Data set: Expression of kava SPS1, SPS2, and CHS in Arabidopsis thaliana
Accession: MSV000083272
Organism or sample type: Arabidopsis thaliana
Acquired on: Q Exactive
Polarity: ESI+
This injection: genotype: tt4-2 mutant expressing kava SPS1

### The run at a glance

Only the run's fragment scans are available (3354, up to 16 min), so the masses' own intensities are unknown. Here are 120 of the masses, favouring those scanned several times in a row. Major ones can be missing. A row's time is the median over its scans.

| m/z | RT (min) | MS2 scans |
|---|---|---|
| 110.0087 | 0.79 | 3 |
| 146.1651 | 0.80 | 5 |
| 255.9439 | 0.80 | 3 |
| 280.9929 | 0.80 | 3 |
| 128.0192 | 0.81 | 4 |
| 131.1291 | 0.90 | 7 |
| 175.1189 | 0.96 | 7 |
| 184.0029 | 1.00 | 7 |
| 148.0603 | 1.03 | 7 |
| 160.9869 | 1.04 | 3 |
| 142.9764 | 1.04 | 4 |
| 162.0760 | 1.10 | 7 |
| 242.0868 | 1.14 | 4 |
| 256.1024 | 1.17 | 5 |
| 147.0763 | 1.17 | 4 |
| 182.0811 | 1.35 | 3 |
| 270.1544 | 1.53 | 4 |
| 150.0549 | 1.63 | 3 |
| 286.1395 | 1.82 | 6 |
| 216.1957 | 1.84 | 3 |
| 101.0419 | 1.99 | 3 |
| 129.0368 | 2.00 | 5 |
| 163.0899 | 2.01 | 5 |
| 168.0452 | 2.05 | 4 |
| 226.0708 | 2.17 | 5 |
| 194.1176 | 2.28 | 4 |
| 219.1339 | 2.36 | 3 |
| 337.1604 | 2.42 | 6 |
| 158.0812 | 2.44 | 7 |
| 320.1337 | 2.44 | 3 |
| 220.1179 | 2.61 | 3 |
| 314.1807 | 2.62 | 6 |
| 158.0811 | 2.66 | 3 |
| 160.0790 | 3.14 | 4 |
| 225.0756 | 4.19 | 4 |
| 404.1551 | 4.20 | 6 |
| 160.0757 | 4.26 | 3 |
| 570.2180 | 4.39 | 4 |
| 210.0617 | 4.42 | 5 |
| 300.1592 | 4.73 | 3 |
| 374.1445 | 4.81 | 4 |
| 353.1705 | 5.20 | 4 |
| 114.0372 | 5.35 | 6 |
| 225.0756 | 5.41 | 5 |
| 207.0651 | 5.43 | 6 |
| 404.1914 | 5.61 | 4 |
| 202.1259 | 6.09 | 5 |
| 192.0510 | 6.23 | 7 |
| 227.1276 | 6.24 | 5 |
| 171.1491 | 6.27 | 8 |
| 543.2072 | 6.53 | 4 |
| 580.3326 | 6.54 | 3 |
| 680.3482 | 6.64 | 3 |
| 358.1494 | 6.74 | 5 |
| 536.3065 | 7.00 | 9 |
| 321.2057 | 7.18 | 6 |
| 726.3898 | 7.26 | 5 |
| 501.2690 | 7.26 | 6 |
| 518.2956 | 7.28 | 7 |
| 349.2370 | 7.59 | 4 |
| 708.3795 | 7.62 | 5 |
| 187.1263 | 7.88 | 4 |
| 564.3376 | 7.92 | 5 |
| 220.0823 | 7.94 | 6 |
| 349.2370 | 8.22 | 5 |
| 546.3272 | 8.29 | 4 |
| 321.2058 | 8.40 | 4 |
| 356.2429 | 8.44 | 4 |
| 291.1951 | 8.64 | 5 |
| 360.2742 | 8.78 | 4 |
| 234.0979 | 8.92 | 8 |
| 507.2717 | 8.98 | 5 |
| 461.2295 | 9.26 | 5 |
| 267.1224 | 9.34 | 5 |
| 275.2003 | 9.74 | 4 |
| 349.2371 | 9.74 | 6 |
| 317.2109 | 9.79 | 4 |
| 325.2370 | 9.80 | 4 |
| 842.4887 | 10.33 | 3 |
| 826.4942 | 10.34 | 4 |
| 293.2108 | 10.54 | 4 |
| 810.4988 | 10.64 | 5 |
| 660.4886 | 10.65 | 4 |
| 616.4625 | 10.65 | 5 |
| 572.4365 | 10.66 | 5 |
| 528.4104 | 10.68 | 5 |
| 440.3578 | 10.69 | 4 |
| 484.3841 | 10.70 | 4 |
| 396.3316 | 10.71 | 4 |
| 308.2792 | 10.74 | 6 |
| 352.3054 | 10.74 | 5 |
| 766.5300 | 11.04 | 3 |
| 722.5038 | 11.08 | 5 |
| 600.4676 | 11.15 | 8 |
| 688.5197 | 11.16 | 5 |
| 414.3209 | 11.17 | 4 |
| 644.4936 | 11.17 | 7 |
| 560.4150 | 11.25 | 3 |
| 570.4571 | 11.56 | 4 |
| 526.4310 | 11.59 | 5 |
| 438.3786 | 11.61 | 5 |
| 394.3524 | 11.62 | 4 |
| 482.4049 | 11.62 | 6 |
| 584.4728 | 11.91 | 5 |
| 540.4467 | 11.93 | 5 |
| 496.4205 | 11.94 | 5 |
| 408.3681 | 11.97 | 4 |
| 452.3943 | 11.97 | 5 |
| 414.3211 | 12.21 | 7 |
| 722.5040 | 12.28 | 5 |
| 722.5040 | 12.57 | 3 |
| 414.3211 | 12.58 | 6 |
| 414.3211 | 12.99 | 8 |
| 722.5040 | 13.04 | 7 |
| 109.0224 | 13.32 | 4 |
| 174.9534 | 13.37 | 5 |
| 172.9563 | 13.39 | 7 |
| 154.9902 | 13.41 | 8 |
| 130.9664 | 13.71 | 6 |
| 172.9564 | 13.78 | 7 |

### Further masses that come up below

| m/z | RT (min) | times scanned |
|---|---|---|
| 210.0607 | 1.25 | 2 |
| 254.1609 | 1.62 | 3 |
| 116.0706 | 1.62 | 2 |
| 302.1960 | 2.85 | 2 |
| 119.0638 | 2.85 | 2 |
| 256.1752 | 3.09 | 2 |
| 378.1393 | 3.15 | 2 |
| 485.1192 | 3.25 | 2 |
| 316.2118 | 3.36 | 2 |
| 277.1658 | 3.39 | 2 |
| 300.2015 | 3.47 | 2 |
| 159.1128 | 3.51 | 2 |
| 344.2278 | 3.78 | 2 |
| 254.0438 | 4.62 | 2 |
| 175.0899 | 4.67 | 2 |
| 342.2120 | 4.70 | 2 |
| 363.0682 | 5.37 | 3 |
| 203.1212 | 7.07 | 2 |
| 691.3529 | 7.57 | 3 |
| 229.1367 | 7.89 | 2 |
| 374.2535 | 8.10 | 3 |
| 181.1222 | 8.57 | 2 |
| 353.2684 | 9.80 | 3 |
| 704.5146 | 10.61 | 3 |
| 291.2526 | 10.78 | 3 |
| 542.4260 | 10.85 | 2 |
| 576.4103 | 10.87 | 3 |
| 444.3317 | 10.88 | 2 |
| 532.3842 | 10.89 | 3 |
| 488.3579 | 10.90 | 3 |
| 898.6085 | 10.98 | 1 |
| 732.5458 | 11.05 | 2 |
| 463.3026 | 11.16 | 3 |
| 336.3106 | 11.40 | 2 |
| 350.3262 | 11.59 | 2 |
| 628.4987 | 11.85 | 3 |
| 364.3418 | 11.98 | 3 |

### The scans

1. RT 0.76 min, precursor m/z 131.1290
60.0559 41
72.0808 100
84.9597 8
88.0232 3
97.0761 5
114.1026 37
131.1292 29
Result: Best structure, with high confidence: Agmatine, N=C(N)NCCCCN (C5H14N4, [M+H]+). Likely class: Organonitrogen compounds.
Peak formulas, by exact mass:
  131.1292 C5H15N4+ (precursor)
  114.1026 C5H12N3+ (loss of NH3)
  72.0808 C4H10N+ (*CCCCN)
Possible structures for C5H14N4 [M+H]+ (probability):
  Agmatine, N=C(N)NCCCCN 95%
  something else 5%

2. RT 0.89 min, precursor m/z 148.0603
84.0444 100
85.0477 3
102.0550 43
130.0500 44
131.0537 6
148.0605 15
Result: C5H9NO4, seen as [M+H]+. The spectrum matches glutamic acid, OC(=O)C(N)CCC(=O)O (MSI level 2).
Peak formulas, by exact mass:
  148.0605 C5H10NO4+ (precursor)
  130.0500 C5H8NO3+ (loss of H2O)
  102.0550 C4H8NO2+ (loss of CH2O2)
  84.0444 C4H6NO+ (loss of CH2O2 + H2O)

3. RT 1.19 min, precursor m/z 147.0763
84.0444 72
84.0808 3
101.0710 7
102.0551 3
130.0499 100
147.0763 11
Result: Putatively Glutamine (C5H10N2O3, [M+H]+): N=C(O)CCC(N)C(=O)O Stereochemistry is not determined. Compound class: Organic acids and derivatives > Carboxylic acids and derivatives.
Peak formulas, by exact mass:
  147.0763 C5H11N2O3+ (precursor)
  130.0499 C5H8NO3+ (loss of NH3)
  102.0551 C4H8NO2+ (loss of CH3NO)
  101.0710 C4H9N2O+ (loss of CH2O2)
  84.0444 C4H6NO+ (loss of CH5NO2)

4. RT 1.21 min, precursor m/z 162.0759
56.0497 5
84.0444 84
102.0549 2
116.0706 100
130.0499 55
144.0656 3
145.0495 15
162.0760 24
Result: Neutral formula C6H11NO4 ([M+H]+); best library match Glutamic acid gamma methyl ester, SMILES COC(=O)CCC(N)C(=O)O.
Peak formulas, by exact mass:
  162.0760 C6H12NO4+ (precursor)
  145.0495 C6H9O4+ (loss of NH3)
  144.0656 C6H10NO3+ (loss of H2O)
  130.0499 C5H8NO3+ (loss of CH4O)
  116.0706 C5H10NO2+ (loss of CH2O2)
  102.0549 C4H8NO2+ (*CCC(N)C(=O)O)
  84.0444 C4H6NO+ (loss of C2H6O3)
  56.0497 C3H6N+ (loss of C3H6O4)

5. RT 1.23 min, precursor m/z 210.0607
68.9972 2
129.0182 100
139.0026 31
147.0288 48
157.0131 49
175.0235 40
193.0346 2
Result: Putatively Citric acid (C6H8O7, [M+NH4]+): O=C(O)CC(O)(CC(=O)O)C(=O)O. Class: Carboxylic acids and derivatives.
Peak formulas, by exact mass:
  193.0346 C6H9O7+ (loss of NH3)
  175.0235 C6H7O6+ (loss of H2O + NH3)
  157.0131 C6H5O5+ (loss of 2 H2O + NH3)
  147.0288 C5H7O5+ (loss of CH5NO2)
  129.0182 C5H5O4+
  68.9972 C3HO2+

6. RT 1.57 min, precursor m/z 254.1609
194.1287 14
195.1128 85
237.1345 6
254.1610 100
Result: Tentatively Verpacamide A, NC(N)=NCCCC1NC(=O)C2CCCN2C1=O or a related isomer (C11H19N5O2, [M+H]+). Likely class: Carboxylic acids and derivatives.
Peak formulas, by exact mass:
  254.1610 C11H20N5O2+ (precursor)
  237.1345 C11H17N4O2+ (loss of NH3)
  195.1128 C10H15N2O2+ (loss of CH5N3)
  194.1287 C10H16N3O+ (loss of CH4N2O)

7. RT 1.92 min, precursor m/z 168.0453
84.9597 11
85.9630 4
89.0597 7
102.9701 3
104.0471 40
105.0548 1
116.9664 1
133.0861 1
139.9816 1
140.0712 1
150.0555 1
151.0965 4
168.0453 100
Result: Likely 5-methylsulfinylpentyl nitrile, C[S+]([O-])CCCCC#N (C6H11NOS, [M+Na]+).
Peak formulas, by exact mass:
  168.0453 C6H11NNaOS+ (precursor)
  104.0471 C5H7NNa+ (loss of CH4OS)
Possible structures for C6H11NOS [M+Na]+ (probability):
  5-methylsulfinylpentyl nitrile, C[S+]([O-])CCCCC#N 75%
  something else 25%

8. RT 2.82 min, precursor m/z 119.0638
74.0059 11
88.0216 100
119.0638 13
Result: [M+H]+ of C4H10N2S; best candidate, uncertain: 1,1,3-Trimethyl-2-thiourea, CNC(=S)N(C)C. Likely class: Thioureas.
Peak formulas, by exact mass:
  119.0638 C4H11N2S+ (precursor)
  88.0216 C3H6NS+ (loss of CH5N)
  74.0059 C2H4NS+ (loss of C2H7N)
Possible structures for C4H10N2S [M+H]+ (probability):
  1,1,3-Trimethyl-2-thiourea, CNC(=S)N(C)C 60%
  something else 40%

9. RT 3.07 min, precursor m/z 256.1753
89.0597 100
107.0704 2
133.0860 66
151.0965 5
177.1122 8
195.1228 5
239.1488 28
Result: Best structure, with high confidence: pentaethylene glycol, OCCOCCOCCOCCOCCO (C10H22O6, [M+NH4]+).
Peak formulas, by exact mass:
  239.1488 C10H23O6+ (loss of NH3)
  195.1228 C8H19O5+ (*OCCOCCOCCOCCO)
  177.1122 C8H17O4+ (*CCOCCOCCOCCO)
  151.0965 C6H15O4+ (*OCCOCCOCCO)
  133.0860 C6H13O3+ (*CCOCCOCCO)
  89.0597 C4H9O2+ (*CCOCCO)
Possible structures for C10H22O6 [M+NH4]+ (probability):
  pentaethylene glycol, OCCOCCOCCOCCOCCO 91%
  something else 9%

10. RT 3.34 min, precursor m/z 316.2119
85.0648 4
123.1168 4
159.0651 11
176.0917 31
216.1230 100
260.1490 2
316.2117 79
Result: [M+H]+ of C16H29NO5; best candidate, uncertain: COC(=O)CCC(=O)OCCN1C(C)(C)CC(O)CC1(C)C.
Peak formulas, by exact mass:
  316.2117 C16H30NO5+ (precursor)
  216.1230 C10H18NO4+ (loss of C6H12O)
  176.0917 C7H14NO4+ (loss of C9H16O)
  159.0651 C7H11O4+ (loss of C9H19NO)
Possible structures for C16H29NO5 [M+H]+ (probability):
  COC(=O)CCC(=O)OCCN1C(C)(C)CC(O)CC1(C)C 66%
  C=C(CC(=O)OC)OOCCN1C(C)(C)CC(O)CC1(C)C 6%
  COC(=O)CCC(=O)OCCN1C(C)(C)CCC(O)C1(C)C 3%
  something else 25%

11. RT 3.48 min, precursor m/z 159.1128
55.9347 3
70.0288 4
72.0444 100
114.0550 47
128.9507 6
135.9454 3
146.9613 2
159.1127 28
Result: [M+H]+ of C7H14N2O2; best candidate, uncertain: N,N-dimethylmorpholine-4-carboxamide, CN(C)C(=O)N1CCOCC1. Likely class: Oxazinanes.
Peak formulas, by exact mass:
  159.1127 C7H15N2O2+ (precursor)
  114.0550 C5H8NO2+ (loss of C2H7N)
  72.0444 C3H6NO+ (loss of C4H9NO)
Possible structures for C7H14N2O2 [M+H]+ (probability):
  N,N-dimethylmorpholine-4-carboxamide, CN(C)C(=O)N1CCOCC1 63%
  something else 37%

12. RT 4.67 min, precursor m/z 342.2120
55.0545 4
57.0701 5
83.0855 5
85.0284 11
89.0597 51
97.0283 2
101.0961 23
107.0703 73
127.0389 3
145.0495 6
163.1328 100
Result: [M+NH4]+ of C14H28O8; probably CCCCOCCOCCOC1OC(CO)C(O)C(O)C1O or a near isomer. Likely class: Organooxygen compounds.
Peak formulas, by exact mass:
  163.1328 C8H19O3+ (loss of C6H13NO5)
  145.0495 C6H9O4+
  107.0703 C4H11O3+
  101.0961 C6H13O+
  89.0597 C4H9O2+
  85.0284 C4H5O2+
  83.0855 C6H11+
  57.0701 C4H9+
  55.0545 C4H7+

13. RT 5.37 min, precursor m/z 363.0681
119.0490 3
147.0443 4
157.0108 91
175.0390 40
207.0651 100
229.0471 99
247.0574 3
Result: Likely Sinapoyl malate, COc1cc(C=CC(=O)OC(CC(=O)O)C(=O)O)cc(OC)c1O (C15H16O9, [M+Na]+). Likely class: Cinnamic acids and derivatives.
Peak formulas, by exact mass:
  229.0471 C11H10NaO4+ (loss of C4H6O5)
  207.0651 C11H11O4+ (*C(=O)C=Cc1cc(OC)c(O)c(OC)c1)
  175.0390 C10H7O3+ (loss of C5H9NaO6)
  157.0108 C4H6NaO5+
Possible structures for C15H16O9 [M+Na]+ (probability):
  Sinapoyl malate, COc1cc(C=CC(=O)OC(CC(=O)O)C(=O)O)cc(OC)c1O 83%
  something else 17%

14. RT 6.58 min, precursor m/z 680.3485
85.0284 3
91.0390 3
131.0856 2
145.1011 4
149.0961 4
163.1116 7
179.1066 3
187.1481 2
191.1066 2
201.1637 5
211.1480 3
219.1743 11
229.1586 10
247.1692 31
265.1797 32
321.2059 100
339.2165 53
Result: Tentatively CCC=CCC1C(=O)C=CC1CCCCCC(=O)OCC(O)COC1OC(COC2OC(CO)C(O)C(O)C2O)C(O)C(O)C1O or a related isomer (C31H50O15, [M+NH4]+). Likely class: Fatty Acyls.
Peak formulas, by exact mass:
  339.2165 C19H31O5+
  321.2059 C19H29O4+
  265.1797 C16H25O3+
  247.1692 C16H23O2+
  229.1586 C16H21O+
  219.1743 C15H23O+
  201.1637 C15H21+
  163.1116 C11H15O+
Possible structures for C31H50O15 [M+NH4]+ (probability):
  CCC=CCC1C(=O)C=CC1CCCCCC(=O)OCC(O)COC1OC(COC2OC(CO)C(O)C(O)C2O)C(O)C(O)C1O 38%
  something else 62%

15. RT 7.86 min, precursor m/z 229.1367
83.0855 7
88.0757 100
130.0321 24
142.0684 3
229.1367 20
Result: Likely N-cyclohexylmorpholine-4-carbothioamide, S=C(NC1CCCCC1)N1CCOCC1 (C11H20N2OS, [M+H]+). Likely class: Oxazinanes.
Peak formulas, by exact mass:
  229.1367 C11H21N2OS+ (precursor)
  130.0321 C5H8NOS+ (*C(=S)N1CCOCC1)
  88.0757 C4H10NO+ (*N1CCOCC1)
  83.0855 C6H11+ (*C1CCCCC1)
Possible structures for C11H20N2OS [M+H]+ (probability):
  N-cyclohexylmorpholine-4-carbothioamide, S=C(NC1CCCCC1)N1CCOCC1 74%
  something else 26%

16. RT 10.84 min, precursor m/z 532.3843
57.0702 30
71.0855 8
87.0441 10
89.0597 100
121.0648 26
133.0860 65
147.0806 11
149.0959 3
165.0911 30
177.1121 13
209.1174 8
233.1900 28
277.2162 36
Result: Likely CC(C)(C)CC(C)(C)c1ccc(OCCOCCOCCOCCOCCOCCOCCO)cc1 (C28H50O8, [M+NH4]+). Likely class: Benzene and substituted derivatives.
Peak formulas, by exact mass:
  277.2162 C18H29O2+ (*CCOCCOc1ccc(C(C)(C)CC(C)(C)C)cc1)
  233.1900 C16H25O+ (*CCOc1ccc(C(C)(C)CC(C)(C)C)cc1)
  209.1174 C12H17O3+
  165.0911 C10H13O2+
  147.0806 C10H11O+
  121.0648 C8H9O+
  87.0441 C4H7O2+
  71.0855 C5H11+ (*CC(C)(C)C)
  57.0702 C4H9+ (*C(C)(C)C)
Possible structures for C28H50O8 [M+NH4]+ (probability):
  CC(C)(C)CC(C)(C)c1ccc(OCCOCCOCCOCCOCCOCCOCCO)cc1 78%
  something else 22%

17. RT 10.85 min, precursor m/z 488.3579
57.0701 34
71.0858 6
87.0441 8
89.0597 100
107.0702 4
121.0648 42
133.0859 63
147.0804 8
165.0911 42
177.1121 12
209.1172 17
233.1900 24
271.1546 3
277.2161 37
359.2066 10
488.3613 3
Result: Likely CC(C)(C)CC(C)(C)c1ccc(OCCOCCOCCOCCOCCOCCO)cc1 (C26H46O7, [M+NH4]+).
Peak formulas, by exact mass:
  488.3613 C26H50NO7+ (precursor)
  359.2066 C18H31O7+ (*c1ccc(OCCOCCOCCOCCOCCOCCO)cc1)
  233.1900 C16H25O+ (*CCOc1ccc(C(C)(C)CC(C)(C)C)cc1)
  209.1172 C12H17O3+
  165.0911 C10H13O2+
  147.0804 C10H11O+
  121.0648 C8H9O+
  87.0441 C4H7O2+
  71.0858 C5H11+ (*CC(C)(C)C)
  57.0701 C4H9+ (*C(C)(C)C)
Possible structures for C26H46O7 [M+NH4]+ (probability):
  CC(C)(C)CC(C)(C)c1ccc(OCCOCCOCCOCCOCCOCCO)cc1 77%
  something else 23%

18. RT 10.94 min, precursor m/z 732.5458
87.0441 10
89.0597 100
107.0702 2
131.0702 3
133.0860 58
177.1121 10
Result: Tentatively CCCCCCCCCCCCOCCOCCOCCOCCOCCOCCOCCOCCOCCOCCOCCOCCO or a related isomer (C36H74O13, [M+NH4]+). Likely class: Organooxygen compounds.
Peak formulas, by exact mass:
  177.1121 C8H17O4+
  133.0860 C6H13O3+
  89.0597 C4H9O2+
  87.0441 C4H7O2+

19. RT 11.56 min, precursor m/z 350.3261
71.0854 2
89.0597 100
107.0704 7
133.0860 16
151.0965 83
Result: Tentatively 2-[2-(2-tridecoxyethoxy)ethoxy]ethanol, CCCCCCCCCCCCCOCCOCCOCCO or a related isomer (C19H40O4, [M+NH4]+). Likely class: Organooxygen compounds.
Peak formulas, by exact mass:
  151.0965 C6H15O4+ (loss of C13H29N)
  107.0704 C4H11O3+

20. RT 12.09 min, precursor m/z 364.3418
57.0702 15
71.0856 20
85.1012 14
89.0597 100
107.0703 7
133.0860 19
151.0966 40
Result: Tentatively 2-[2-(2-tetradecoxyethoxy)ethoxy]ethanol, CCCCCCCCCCCCCCOCCOCCOCCO or a related isomer (C20H42O4, [M+NH4]+). Likely class: Organooxygen compounds.
Peak formulas, by exact mass:
  151.0966 C6H15O4+
  107.0703 C4H11O3+
  85.1012 C6H13+
  71.0856 C5H11+
  57.0702 C4H9+

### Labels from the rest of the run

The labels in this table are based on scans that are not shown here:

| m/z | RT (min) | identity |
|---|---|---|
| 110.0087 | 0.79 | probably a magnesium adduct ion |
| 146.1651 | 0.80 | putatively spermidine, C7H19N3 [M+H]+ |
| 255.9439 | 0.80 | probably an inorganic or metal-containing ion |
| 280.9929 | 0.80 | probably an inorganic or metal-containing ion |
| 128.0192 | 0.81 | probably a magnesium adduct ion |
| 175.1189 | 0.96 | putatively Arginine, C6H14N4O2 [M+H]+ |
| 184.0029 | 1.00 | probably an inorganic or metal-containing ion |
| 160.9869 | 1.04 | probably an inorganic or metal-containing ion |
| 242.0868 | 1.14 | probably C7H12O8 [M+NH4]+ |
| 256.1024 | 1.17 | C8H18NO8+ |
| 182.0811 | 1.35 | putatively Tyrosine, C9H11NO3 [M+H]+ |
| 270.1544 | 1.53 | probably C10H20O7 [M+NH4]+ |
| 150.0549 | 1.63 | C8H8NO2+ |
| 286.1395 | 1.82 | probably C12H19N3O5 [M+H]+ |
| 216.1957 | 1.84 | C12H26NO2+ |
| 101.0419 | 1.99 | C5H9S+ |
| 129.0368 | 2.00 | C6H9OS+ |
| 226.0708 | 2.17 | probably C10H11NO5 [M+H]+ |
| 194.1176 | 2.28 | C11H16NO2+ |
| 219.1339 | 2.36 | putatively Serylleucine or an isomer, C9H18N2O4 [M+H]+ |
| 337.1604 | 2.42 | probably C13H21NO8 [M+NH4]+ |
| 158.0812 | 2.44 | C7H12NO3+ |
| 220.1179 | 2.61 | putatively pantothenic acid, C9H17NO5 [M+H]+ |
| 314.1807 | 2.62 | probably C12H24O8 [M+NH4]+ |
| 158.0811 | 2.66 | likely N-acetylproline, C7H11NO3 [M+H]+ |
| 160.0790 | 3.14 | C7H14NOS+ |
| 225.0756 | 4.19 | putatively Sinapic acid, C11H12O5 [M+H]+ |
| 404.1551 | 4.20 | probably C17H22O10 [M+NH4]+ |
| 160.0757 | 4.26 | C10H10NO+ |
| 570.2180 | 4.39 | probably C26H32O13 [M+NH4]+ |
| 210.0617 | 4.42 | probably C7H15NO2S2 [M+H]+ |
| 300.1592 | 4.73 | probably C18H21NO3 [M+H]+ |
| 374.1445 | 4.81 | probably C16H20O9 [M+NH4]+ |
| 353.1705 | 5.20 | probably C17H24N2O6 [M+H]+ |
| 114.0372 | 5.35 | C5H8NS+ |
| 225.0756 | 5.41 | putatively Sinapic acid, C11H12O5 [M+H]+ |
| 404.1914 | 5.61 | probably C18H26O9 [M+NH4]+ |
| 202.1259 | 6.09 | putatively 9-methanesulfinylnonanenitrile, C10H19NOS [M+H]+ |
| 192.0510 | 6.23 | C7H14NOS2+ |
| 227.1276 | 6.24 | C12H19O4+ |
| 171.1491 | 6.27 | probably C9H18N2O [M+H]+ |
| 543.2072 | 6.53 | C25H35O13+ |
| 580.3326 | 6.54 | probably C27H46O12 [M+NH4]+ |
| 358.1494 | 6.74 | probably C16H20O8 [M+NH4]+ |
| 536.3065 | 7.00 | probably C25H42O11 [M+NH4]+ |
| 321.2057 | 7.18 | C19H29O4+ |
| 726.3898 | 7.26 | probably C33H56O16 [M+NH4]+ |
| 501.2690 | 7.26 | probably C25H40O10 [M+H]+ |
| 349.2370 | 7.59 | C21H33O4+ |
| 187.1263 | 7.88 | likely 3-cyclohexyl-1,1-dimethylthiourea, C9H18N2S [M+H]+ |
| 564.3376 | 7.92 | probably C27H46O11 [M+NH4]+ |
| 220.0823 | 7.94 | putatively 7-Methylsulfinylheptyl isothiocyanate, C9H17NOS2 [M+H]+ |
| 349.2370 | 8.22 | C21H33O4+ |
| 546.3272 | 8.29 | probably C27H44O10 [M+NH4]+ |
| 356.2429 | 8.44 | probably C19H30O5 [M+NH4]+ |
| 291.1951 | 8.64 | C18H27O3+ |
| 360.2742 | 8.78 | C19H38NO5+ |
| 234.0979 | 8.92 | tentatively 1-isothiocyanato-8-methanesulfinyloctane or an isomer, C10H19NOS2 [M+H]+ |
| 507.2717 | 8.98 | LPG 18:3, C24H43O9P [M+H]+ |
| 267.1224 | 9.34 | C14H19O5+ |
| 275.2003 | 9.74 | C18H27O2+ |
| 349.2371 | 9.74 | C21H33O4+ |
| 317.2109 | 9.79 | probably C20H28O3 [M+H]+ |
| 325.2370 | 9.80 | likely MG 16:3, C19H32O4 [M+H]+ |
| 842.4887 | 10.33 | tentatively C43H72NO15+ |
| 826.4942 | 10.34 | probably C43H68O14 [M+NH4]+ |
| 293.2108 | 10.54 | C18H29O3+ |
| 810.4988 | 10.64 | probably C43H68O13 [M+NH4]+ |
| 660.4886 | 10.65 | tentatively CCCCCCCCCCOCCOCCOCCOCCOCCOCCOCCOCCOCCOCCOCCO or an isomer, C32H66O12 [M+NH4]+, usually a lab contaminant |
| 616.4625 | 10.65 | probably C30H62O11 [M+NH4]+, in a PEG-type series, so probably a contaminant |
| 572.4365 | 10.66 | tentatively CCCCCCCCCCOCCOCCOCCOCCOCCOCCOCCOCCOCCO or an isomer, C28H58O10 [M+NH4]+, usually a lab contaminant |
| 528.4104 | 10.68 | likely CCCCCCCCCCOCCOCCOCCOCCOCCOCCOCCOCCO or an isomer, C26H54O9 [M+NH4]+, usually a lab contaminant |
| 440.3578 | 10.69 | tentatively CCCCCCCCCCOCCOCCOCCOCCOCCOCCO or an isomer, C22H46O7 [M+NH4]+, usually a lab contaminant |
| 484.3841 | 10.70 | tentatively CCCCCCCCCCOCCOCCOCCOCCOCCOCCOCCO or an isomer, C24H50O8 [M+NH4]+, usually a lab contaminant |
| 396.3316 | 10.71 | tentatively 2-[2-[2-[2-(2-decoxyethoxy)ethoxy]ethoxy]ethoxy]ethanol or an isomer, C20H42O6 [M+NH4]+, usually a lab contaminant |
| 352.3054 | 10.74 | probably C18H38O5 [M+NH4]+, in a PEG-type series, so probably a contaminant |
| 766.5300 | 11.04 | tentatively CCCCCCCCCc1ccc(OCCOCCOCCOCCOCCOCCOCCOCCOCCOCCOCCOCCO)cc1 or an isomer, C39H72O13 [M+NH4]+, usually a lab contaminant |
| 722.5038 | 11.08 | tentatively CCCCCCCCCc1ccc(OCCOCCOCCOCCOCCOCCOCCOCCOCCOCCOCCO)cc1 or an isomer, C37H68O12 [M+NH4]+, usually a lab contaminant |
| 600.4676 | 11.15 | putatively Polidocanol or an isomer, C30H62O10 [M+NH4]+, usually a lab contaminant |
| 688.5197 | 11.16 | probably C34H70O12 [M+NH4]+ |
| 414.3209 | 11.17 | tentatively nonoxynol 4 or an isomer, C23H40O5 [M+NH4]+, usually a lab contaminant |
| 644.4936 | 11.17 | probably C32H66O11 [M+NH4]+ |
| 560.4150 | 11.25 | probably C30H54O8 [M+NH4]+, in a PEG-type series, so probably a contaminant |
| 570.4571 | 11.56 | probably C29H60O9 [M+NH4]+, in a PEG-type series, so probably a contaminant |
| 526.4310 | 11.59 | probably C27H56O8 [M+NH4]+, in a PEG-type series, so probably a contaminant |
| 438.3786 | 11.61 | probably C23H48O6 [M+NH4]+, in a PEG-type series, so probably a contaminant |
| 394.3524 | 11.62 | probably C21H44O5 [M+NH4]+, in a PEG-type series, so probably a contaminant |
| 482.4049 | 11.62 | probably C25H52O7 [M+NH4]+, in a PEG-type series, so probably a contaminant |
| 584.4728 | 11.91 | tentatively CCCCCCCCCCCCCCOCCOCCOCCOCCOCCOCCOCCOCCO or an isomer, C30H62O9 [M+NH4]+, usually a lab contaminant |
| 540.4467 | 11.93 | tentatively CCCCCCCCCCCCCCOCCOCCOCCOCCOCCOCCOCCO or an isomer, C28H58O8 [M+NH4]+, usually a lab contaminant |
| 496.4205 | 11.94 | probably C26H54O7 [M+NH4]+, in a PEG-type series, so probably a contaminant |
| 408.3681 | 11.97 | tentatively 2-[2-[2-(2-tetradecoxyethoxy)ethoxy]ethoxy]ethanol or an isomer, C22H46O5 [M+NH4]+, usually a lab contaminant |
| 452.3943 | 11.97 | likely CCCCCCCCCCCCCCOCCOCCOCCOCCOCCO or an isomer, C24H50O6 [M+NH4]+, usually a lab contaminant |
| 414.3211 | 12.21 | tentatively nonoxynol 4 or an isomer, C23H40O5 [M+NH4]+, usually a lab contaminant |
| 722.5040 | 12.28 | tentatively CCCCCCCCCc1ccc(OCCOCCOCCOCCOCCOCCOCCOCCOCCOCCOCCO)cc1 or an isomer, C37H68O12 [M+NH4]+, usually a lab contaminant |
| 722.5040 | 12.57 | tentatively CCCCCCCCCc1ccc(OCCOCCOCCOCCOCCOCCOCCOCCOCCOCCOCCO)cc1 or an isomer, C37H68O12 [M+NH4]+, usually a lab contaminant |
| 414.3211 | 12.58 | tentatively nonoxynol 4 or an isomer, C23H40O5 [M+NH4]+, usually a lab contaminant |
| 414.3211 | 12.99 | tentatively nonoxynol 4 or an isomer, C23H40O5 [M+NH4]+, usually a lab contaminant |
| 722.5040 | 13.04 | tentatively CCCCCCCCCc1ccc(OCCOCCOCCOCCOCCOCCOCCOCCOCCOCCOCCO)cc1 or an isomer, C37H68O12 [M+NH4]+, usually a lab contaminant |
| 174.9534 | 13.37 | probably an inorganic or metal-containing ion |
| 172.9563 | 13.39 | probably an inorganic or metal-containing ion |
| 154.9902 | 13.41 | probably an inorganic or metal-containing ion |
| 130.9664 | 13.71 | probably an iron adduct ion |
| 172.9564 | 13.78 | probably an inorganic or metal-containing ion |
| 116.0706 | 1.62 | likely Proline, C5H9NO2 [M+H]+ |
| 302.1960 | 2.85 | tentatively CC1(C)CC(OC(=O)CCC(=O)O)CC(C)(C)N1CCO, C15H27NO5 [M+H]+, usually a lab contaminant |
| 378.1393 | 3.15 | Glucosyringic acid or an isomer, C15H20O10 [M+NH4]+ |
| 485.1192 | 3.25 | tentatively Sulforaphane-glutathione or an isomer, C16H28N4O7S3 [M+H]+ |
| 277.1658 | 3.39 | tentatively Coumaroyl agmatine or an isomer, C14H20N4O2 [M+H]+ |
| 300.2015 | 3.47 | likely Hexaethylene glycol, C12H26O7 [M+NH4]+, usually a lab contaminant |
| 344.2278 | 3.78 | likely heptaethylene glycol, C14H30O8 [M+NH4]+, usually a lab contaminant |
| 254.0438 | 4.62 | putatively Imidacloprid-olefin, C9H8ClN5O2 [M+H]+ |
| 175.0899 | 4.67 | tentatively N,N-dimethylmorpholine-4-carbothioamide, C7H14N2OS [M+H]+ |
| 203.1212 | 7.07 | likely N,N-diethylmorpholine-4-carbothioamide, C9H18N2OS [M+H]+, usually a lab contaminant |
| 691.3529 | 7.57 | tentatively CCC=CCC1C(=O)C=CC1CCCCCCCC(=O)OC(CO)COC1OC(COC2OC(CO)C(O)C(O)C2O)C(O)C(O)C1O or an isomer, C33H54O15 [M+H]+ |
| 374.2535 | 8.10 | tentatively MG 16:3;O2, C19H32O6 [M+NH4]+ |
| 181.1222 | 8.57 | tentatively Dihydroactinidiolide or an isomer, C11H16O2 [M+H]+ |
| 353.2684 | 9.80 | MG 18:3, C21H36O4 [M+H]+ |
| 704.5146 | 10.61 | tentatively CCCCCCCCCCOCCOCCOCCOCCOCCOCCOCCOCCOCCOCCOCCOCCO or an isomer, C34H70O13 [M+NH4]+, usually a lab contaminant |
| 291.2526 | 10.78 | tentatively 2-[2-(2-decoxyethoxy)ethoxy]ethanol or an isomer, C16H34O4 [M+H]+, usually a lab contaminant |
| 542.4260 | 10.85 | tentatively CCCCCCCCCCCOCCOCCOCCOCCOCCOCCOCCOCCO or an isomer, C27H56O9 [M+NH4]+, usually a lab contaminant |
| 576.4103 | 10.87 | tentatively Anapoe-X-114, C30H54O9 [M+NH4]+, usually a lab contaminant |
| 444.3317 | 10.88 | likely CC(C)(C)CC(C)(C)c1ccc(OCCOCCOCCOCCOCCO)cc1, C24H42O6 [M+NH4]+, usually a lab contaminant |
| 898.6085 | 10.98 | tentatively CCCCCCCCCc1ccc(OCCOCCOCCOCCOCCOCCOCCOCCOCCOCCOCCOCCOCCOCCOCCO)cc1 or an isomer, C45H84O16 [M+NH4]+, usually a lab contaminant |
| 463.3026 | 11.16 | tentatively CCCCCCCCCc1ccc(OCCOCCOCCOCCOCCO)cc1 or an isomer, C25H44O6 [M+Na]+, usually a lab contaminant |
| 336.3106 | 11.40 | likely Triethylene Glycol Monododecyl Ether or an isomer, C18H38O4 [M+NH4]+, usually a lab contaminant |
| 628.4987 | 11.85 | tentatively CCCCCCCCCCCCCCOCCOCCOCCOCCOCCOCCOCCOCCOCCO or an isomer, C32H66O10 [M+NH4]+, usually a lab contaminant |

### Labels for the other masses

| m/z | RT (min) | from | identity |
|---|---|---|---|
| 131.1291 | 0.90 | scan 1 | Agmatine, C5H14N4 [M+H]+ |
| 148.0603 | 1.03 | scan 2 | putatively glutamic acid, C5H9NO4 [M+H]+ |
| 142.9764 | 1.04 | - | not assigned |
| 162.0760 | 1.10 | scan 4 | putatively Glutamic acid gamma methyl ester, C6H11NO4 [M+H]+ |
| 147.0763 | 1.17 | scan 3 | putatively Glutamine, C5H10N2O3 [M+H]+ |
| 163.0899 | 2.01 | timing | probably [M+NH4]+ of the molecule that gives 168.0452 (likely 5-methylsulfinylpentyl nitrile) |
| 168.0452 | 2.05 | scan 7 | likely 5-methylsulfinylpentyl nitrile, C6H11NOS [M+Na]+ |
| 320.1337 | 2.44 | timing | probably [M+H]+ of the molecule that gives 337.1604 (C13H21NO8) |
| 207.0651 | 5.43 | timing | probably [M+H-H2O]+ of the molecule that gives 225.0756 (putatively Sinapic acid) |
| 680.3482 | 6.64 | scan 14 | tentatively CCC=CCC1C(=O)C=CC1CCCCCC(=O)OCC(O)COC1OC(COC2OC(CO)C(O)C(O)C2O)C(O)C(O)C1O or an isomer, C31H50O15 [M+NH4]+ |
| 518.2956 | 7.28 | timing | probably [M+NH4]+ of the molecule that gives 501.2690 (C25H40O10) |
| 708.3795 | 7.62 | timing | probably [M+NH4]+ of the molecule that gives 691.3529 (C33H54O15) |
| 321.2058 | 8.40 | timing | probably [M+H-H2O]+ of the molecule that gives 356.2429 (C19H30O5) |
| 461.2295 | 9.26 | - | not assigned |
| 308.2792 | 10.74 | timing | probably [M+NH4]+ of the molecule that gives 291.2526 (tentatively 2-[2-(2-decoxyethoxy)ethoxy]ethanol or an isomer), usually a lab contaminant |
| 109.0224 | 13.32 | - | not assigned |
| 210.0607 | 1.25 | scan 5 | putatively Citric acid, C6H8O7 [M+NH4]+ |
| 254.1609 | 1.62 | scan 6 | tentatively Verpacamide A or an isomer, C11H19N5O2 [M+H]+ |
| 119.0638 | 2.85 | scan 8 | tentatively 1,1,3-Trimethyl-2-thiourea, C4H10N2S [M+H]+ |
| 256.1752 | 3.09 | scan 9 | pentaethylene glycol, C10H22O6 [M+NH4]+, usually a lab contaminant |
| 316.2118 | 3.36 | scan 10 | tentatively COC(=O)CCC(=O)OCCN1C(C)(C)CC(O)CC1(C)C, C16H29NO5 [M+H]+, usually a lab contaminant |
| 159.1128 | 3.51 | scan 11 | tentatively N,N-dimethylmorpholine-4-carboxamide, C7H14N2O2 [M+H]+ |
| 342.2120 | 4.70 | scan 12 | likely CCCCOCCOCCOC1OC(CO)C(O)C(O)C1O or an isomer, C14H28O8 [M+NH4]+, usually a lab contaminant |
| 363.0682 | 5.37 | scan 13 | likely Sinapoyl malate, C15H16O9 [M+Na]+ |
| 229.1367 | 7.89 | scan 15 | likely N-cyclohexylmorpholine-4-carbothioamide, C11H20N2OS [M+H]+, usually a lab contaminant |
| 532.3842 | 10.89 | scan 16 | likely CC(C)(C)CC(C)(C)c1ccc(OCCOCCOCCOCCOCCOCCOCCO)cc1, C28H50O8 [M+NH4]+, usually a lab contaminant |
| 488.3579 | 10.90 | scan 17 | likely CC(C)(C)CC(C)(C)c1ccc(OCCOCCOCCOCCOCCOCCO)cc1, C26H46O7 [M+NH4]+, usually a lab contaminant |
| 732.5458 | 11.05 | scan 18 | tentatively CCCCCCCCCCCCOCCOCCOCCOCCOCCOCCOCCOCCOCCOCCOCCOCCO or an isomer, C36H74O13 [M+NH4]+, usually a lab contaminant |
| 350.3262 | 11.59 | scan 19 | tentatively 2-[2-(2-tridecoxyethoxy)ethoxy]ethanol or an isomer, C19H40O4 [M+NH4]+, usually a lab contaminant |
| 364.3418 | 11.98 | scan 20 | tentatively 2-[2-(2-tetradecoxyethoxy)ethoxy]ethanol or an isomer, C20H42O4 [M+NH4]+, usually a lab contaminant |

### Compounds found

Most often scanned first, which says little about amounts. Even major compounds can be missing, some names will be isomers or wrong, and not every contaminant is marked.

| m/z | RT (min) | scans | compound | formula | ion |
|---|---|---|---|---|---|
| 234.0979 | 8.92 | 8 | tentatively 1-isothiocyanato-8-methanesulfinyloctane or an isomer | C10H19NOS2 | [M+H]+ |
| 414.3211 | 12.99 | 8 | tentatively nonoxynol 4 or an isomer, usually a lab contaminant | C23H40O5 | [M+NH4]+ |
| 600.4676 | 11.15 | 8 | putatively Polidocanol or an isomer, usually a lab contaminant | C30H62O10 | [M+NH4]+ |
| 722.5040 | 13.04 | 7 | tentatively CCCCCCCCCc1ccc(OCCOCCOCCOCCOCCOCCOCCOCCOCCOCCOCCO)cc1 or an isomer, usually a lab contaminant | C37H68O12 | [M+NH4]+ |
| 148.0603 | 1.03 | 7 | putatively glutamic acid | C5H9NO4 | [M+H]+ |
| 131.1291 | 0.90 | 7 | Agmatine | C5H14N4 | [M+H]+ |
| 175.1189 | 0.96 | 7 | putatively Arginine | C6H14N4O2 | [M+H]+ |
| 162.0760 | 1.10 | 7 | putatively Glutamic acid gamma methyl ester | C6H11NO4 | [M+H]+ |
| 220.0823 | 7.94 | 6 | putatively 7-Methylsulfinylheptyl isothiocyanate | C9H17NOS2 | [M+H]+ |
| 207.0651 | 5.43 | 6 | putatively Sinapic acid | C11H12O5 | probably [M+H-H2O]+ |
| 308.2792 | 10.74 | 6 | tentatively 2-[2-(2-decoxyethoxy)ethoxy]ethanol or an isomer, usually a lab contaminant | C16H34O4 | probably [M+NH4]+ |
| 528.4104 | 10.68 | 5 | likely CCCCCCCCCCOCCOCCOCCOCCOCCOCCOCCOCCO or an isomer, usually a lab contaminant | C26H54O9 | [M+NH4]+ |
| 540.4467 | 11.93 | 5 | tentatively CCCCCCCCCCCCCCOCCOCCOCCOCCOCCOCCOCCO or an isomer, usually a lab contaminant | C28H58O8 | [M+NH4]+ |
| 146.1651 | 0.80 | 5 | putatively spermidine | C7H19N3 | [M+H]+ |
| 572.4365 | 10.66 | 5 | tentatively CCCCCCCCCCOCCOCCOCCOCCOCCOCCOCCOCCOCCO or an isomer, usually a lab contaminant | C28H58O10 | [M+NH4]+ |
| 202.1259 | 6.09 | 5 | putatively 9-methanesulfinylnonanenitrile | C10H19NOS | [M+H]+ |
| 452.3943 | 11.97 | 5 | likely CCCCCCCCCCCCCCOCCOCCOCCOCCOCCO or an isomer, usually a lab contaminant | C24H50O6 | [M+NH4]+ |
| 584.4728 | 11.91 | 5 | tentatively CCCCCCCCCCCCCCOCCOCCOCCOCCOCCOCCOCCOCCO or an isomer, usually a lab contaminant | C30H62O9 | [M+NH4]+ |
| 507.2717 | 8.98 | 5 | LPG 18:3 | C24H43O9P | [M+H]+ |
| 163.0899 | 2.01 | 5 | likely 5-methylsulfinylpentyl nitrile | C6H11NOS | probably [M+NH4]+ |
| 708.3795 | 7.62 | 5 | tentatively CCC=CCC1C(=O)C=CC1CCCCCCCC(=O)OC(CO)COC1OC(COC2OC(CO)C(O)C(O)C2O)C(O)C(O)C1O or an isomer | C33H54O15 | probably [M+NH4]+ |
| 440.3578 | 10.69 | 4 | tentatively CCCCCCCCCCOCCOCCOCCOCCOCCOCCO or an isomer, usually a lab contaminant | C22H46O7 | [M+NH4]+ |
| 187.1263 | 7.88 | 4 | likely 3-cyclohexyl-1,1-dimethylthiourea | C9H18N2S | [M+H]+ |
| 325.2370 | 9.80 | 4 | likely MG 16:3 | C19H32O4 | [M+H]+ |
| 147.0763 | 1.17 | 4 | putatively Glutamine | C5H10N2O3 | [M+H]+ |
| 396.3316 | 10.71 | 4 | tentatively 2-[2-[2-[2-(2-decoxyethoxy)ethoxy]ethoxy]ethoxy]ethanol or an isomer, usually a lab contaminant | C20H42O6 | [M+NH4]+ |
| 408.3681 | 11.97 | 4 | tentatively 2-[2-[2-(2-tetradecoxyethoxy)ethoxy]ethoxy]ethanol or an isomer, usually a lab contaminant | C22H46O5 | [M+NH4]+ |
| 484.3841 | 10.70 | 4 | tentatively CCCCCCCCCCOCCOCCOCCOCCOCCOCCOCCO or an isomer, usually a lab contaminant | C24H50O8 | [M+NH4]+ |
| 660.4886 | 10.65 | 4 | tentatively CCCCCCCCCCOCCOCCOCCOCCOCCOCCOCCOCCOCCOCCOCCO or an isomer, usually a lab contaminant | C32H66O12 | [M+NH4]+ |
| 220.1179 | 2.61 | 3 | putatively pantothenic acid | C9H17NO5 | [M+H]+ |
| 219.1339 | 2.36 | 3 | putatively Serylleucine or an isomer | C9H18N2O4 | [M+H]+ |
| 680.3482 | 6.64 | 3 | tentatively CCC=CCC1C(=O)C=CC1CCCCCC(=O)OCC(O)COC1OC(COC2OC(CO)C(O)C(O)C2O)C(O)C(O)C1O or an isomer | C31H50O15 | [M+NH4]+ |
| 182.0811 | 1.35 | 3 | putatively Tyrosine | C9H11NO3 | [M+H]+ |
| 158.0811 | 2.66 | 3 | likely N-acetylproline | C7H11NO3 | [M+H]+ |
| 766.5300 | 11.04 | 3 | tentatively CCCCCCCCCc1ccc(OCCOCCOCCOCCOCCOCCOCCOCCOCCOCCOCCOCCO)cc1 or an isomer, usually a lab contaminant | C39H72O13 | [M+NH4]+ |
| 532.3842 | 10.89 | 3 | likely CC(C)(C)CC(C)(C)c1ccc(OCCOCCOCCOCCOCCOCCOCCO)cc1, usually a lab contaminant | C28H50O8 | [M+NH4]+ |
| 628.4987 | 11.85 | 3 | tentatively CCCCCCCCCCCCCCOCCOCCOCCOCCOCCOCCOCCOCCOCCO or an isomer, usually a lab contaminant | C32H66O10 | [M+NH4]+ |
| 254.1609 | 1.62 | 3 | tentatively Verpacamide A or an isomer | C11H19N5O2 | [M+H]+ |
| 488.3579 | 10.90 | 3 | likely CC(C)(C)CC(C)(C)c1ccc(OCCOCCOCCOCCOCCOCCO)cc1, usually a lab contaminant | C26H46O7 | [M+NH4]+ |
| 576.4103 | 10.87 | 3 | tentatively Anapoe-X-114, usually a lab contaminant | C30H54O9 | [M+NH4]+ |
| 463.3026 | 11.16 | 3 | tentatively CCCCCCCCCc1ccc(OCCOCCOCCOCCOCCO)cc1 or an isomer, usually a lab contaminant | C25H44O6 | [M+Na]+ |
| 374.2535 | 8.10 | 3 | tentatively MG 16:3;O2 | C19H32O6 | [M+NH4]+ |
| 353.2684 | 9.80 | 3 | MG 18:3 | C21H36O4 | [M+H]+ |
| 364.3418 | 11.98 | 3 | tentatively 2-[2-(2-tetradecoxyethoxy)ethoxy]ethanol or an isomer, usually a lab contaminant | C20H42O4 | [M+NH4]+ |
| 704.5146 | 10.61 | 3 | tentatively CCCCCCCCCCOCCOCCOCCOCCOCCOCCOCCOCCOCCOCCOCCOCCO or an isomer, usually a lab contaminant | C34H70O13 | [M+NH4]+ |
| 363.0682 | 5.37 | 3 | likely Sinapoyl malate | C15H16O9 | [M+Na]+ |
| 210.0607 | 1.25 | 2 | putatively Citric acid | C6H8O7 | [M+NH4]+ |
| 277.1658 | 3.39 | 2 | tentatively Coumaroyl agmatine or an isomer | C14H20N4O2 | [M+H]+ |
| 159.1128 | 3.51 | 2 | tentatively N,N-dimethylmorpholine-4-carboxamide | C7H14N2O2 | [M+H]+ |
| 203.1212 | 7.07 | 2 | likely N,N-diethylmorpholine-4-carbothioamide, usually a lab contaminant | C9H18N2OS | [M+H]+ |
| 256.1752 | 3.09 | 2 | pentaethylene glycol, usually a lab contaminant | C10H22O6 | [M+NH4]+ |
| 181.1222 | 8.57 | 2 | tentatively Dihydroactinidiolide or an isomer | C11H16O2 | [M+H]+ |
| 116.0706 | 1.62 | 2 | likely Proline | C5H9NO2 | [M+H]+ |
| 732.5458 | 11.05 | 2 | tentatively CCCCCCCCCCCCOCCOCCOCCOCCOCCOCCOCCOCCOCCOCCOCCOCCO or an isomer, usually a lab contaminant | C36H74O13 | [M+NH4]+ |
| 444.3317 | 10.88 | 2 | likely CC(C)(C)CC(C)(C)c1ccc(OCCOCCOCCOCCOCCO)cc1, usually a lab contaminant | C24H42O6 | [M+NH4]+ |
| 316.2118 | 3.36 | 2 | tentatively COC(=O)CCC(=O)OCCN1C(C)(C)CC(O)CC1(C)C, usually a lab contaminant | C16H29NO5 | [M+H]+ |
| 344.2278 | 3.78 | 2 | likely heptaethylene glycol, usually a lab contaminant | C14H30O8 | [M+NH4]+ |
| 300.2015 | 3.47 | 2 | likely Hexaethylene glycol, usually a lab contaminant | C12H26O7 | [M+NH4]+ |
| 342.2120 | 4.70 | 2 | likely CCCCOCCOCCOC1OC(CO)C(O)C(O)C1O or an isomer, usually a lab contaminant | C14H28O8 | [M+NH4]+ |
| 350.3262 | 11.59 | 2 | tentatively 2-[2-(2-tridecoxyethoxy)ethoxy]ethanol or an isomer, usually a lab contaminant | C19H40O4 | [M+NH4]+ |
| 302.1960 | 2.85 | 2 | tentatively CC1(C)CC(OC(=O)CCC(=O)O)CC(C)(C)N1CCO, usually a lab contaminant | C15H27NO5 | [M+H]+ |
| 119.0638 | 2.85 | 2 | tentatively 1,1,3-Trimethyl-2-thiourea | C4H10N2S | [M+H]+ |
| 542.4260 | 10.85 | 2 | tentatively CCCCCCCCCCCOCCOCCOCCOCCOCCOCCOCCOCCO or an isomer, usually a lab contaminant | C27H56O9 | [M+NH4]+ |
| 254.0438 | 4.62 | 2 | putatively Imidacloprid-olefin | C9H8ClN5O2 | [M+H]+ |
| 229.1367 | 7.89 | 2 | likely N-cyclohexylmorpholine-4-carbothioamide, usually a lab contaminant | C11H20N2OS | [M+H]+ |
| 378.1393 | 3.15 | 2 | Glucosyringic acid or an isomer | C15H20O10 | [M+NH4]+ |
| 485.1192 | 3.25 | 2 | tentatively Sulforaphane-glutathione or an isomer | C16H28N4O7S3 | [M+H]+ |
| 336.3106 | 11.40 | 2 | likely Triethylene Glycol Monododecyl Ether or an isomer, usually a lab contaminant | C18H38O4 | [M+NH4]+ |
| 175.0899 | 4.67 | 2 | tentatively N,N-dimethylmorpholine-4-carbothioamide | C7H14N2OS | [M+H]+ |
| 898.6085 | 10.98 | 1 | tentatively CCCCCCCCCc1ccc(OCCOCCOCCOCCOCCOCCOCCOCCOCCOCCOCCOCCOCCOCCOCCO)cc1 or an isomer, usually a lab contaminant | C45H84O16 | [M+NH4]+ |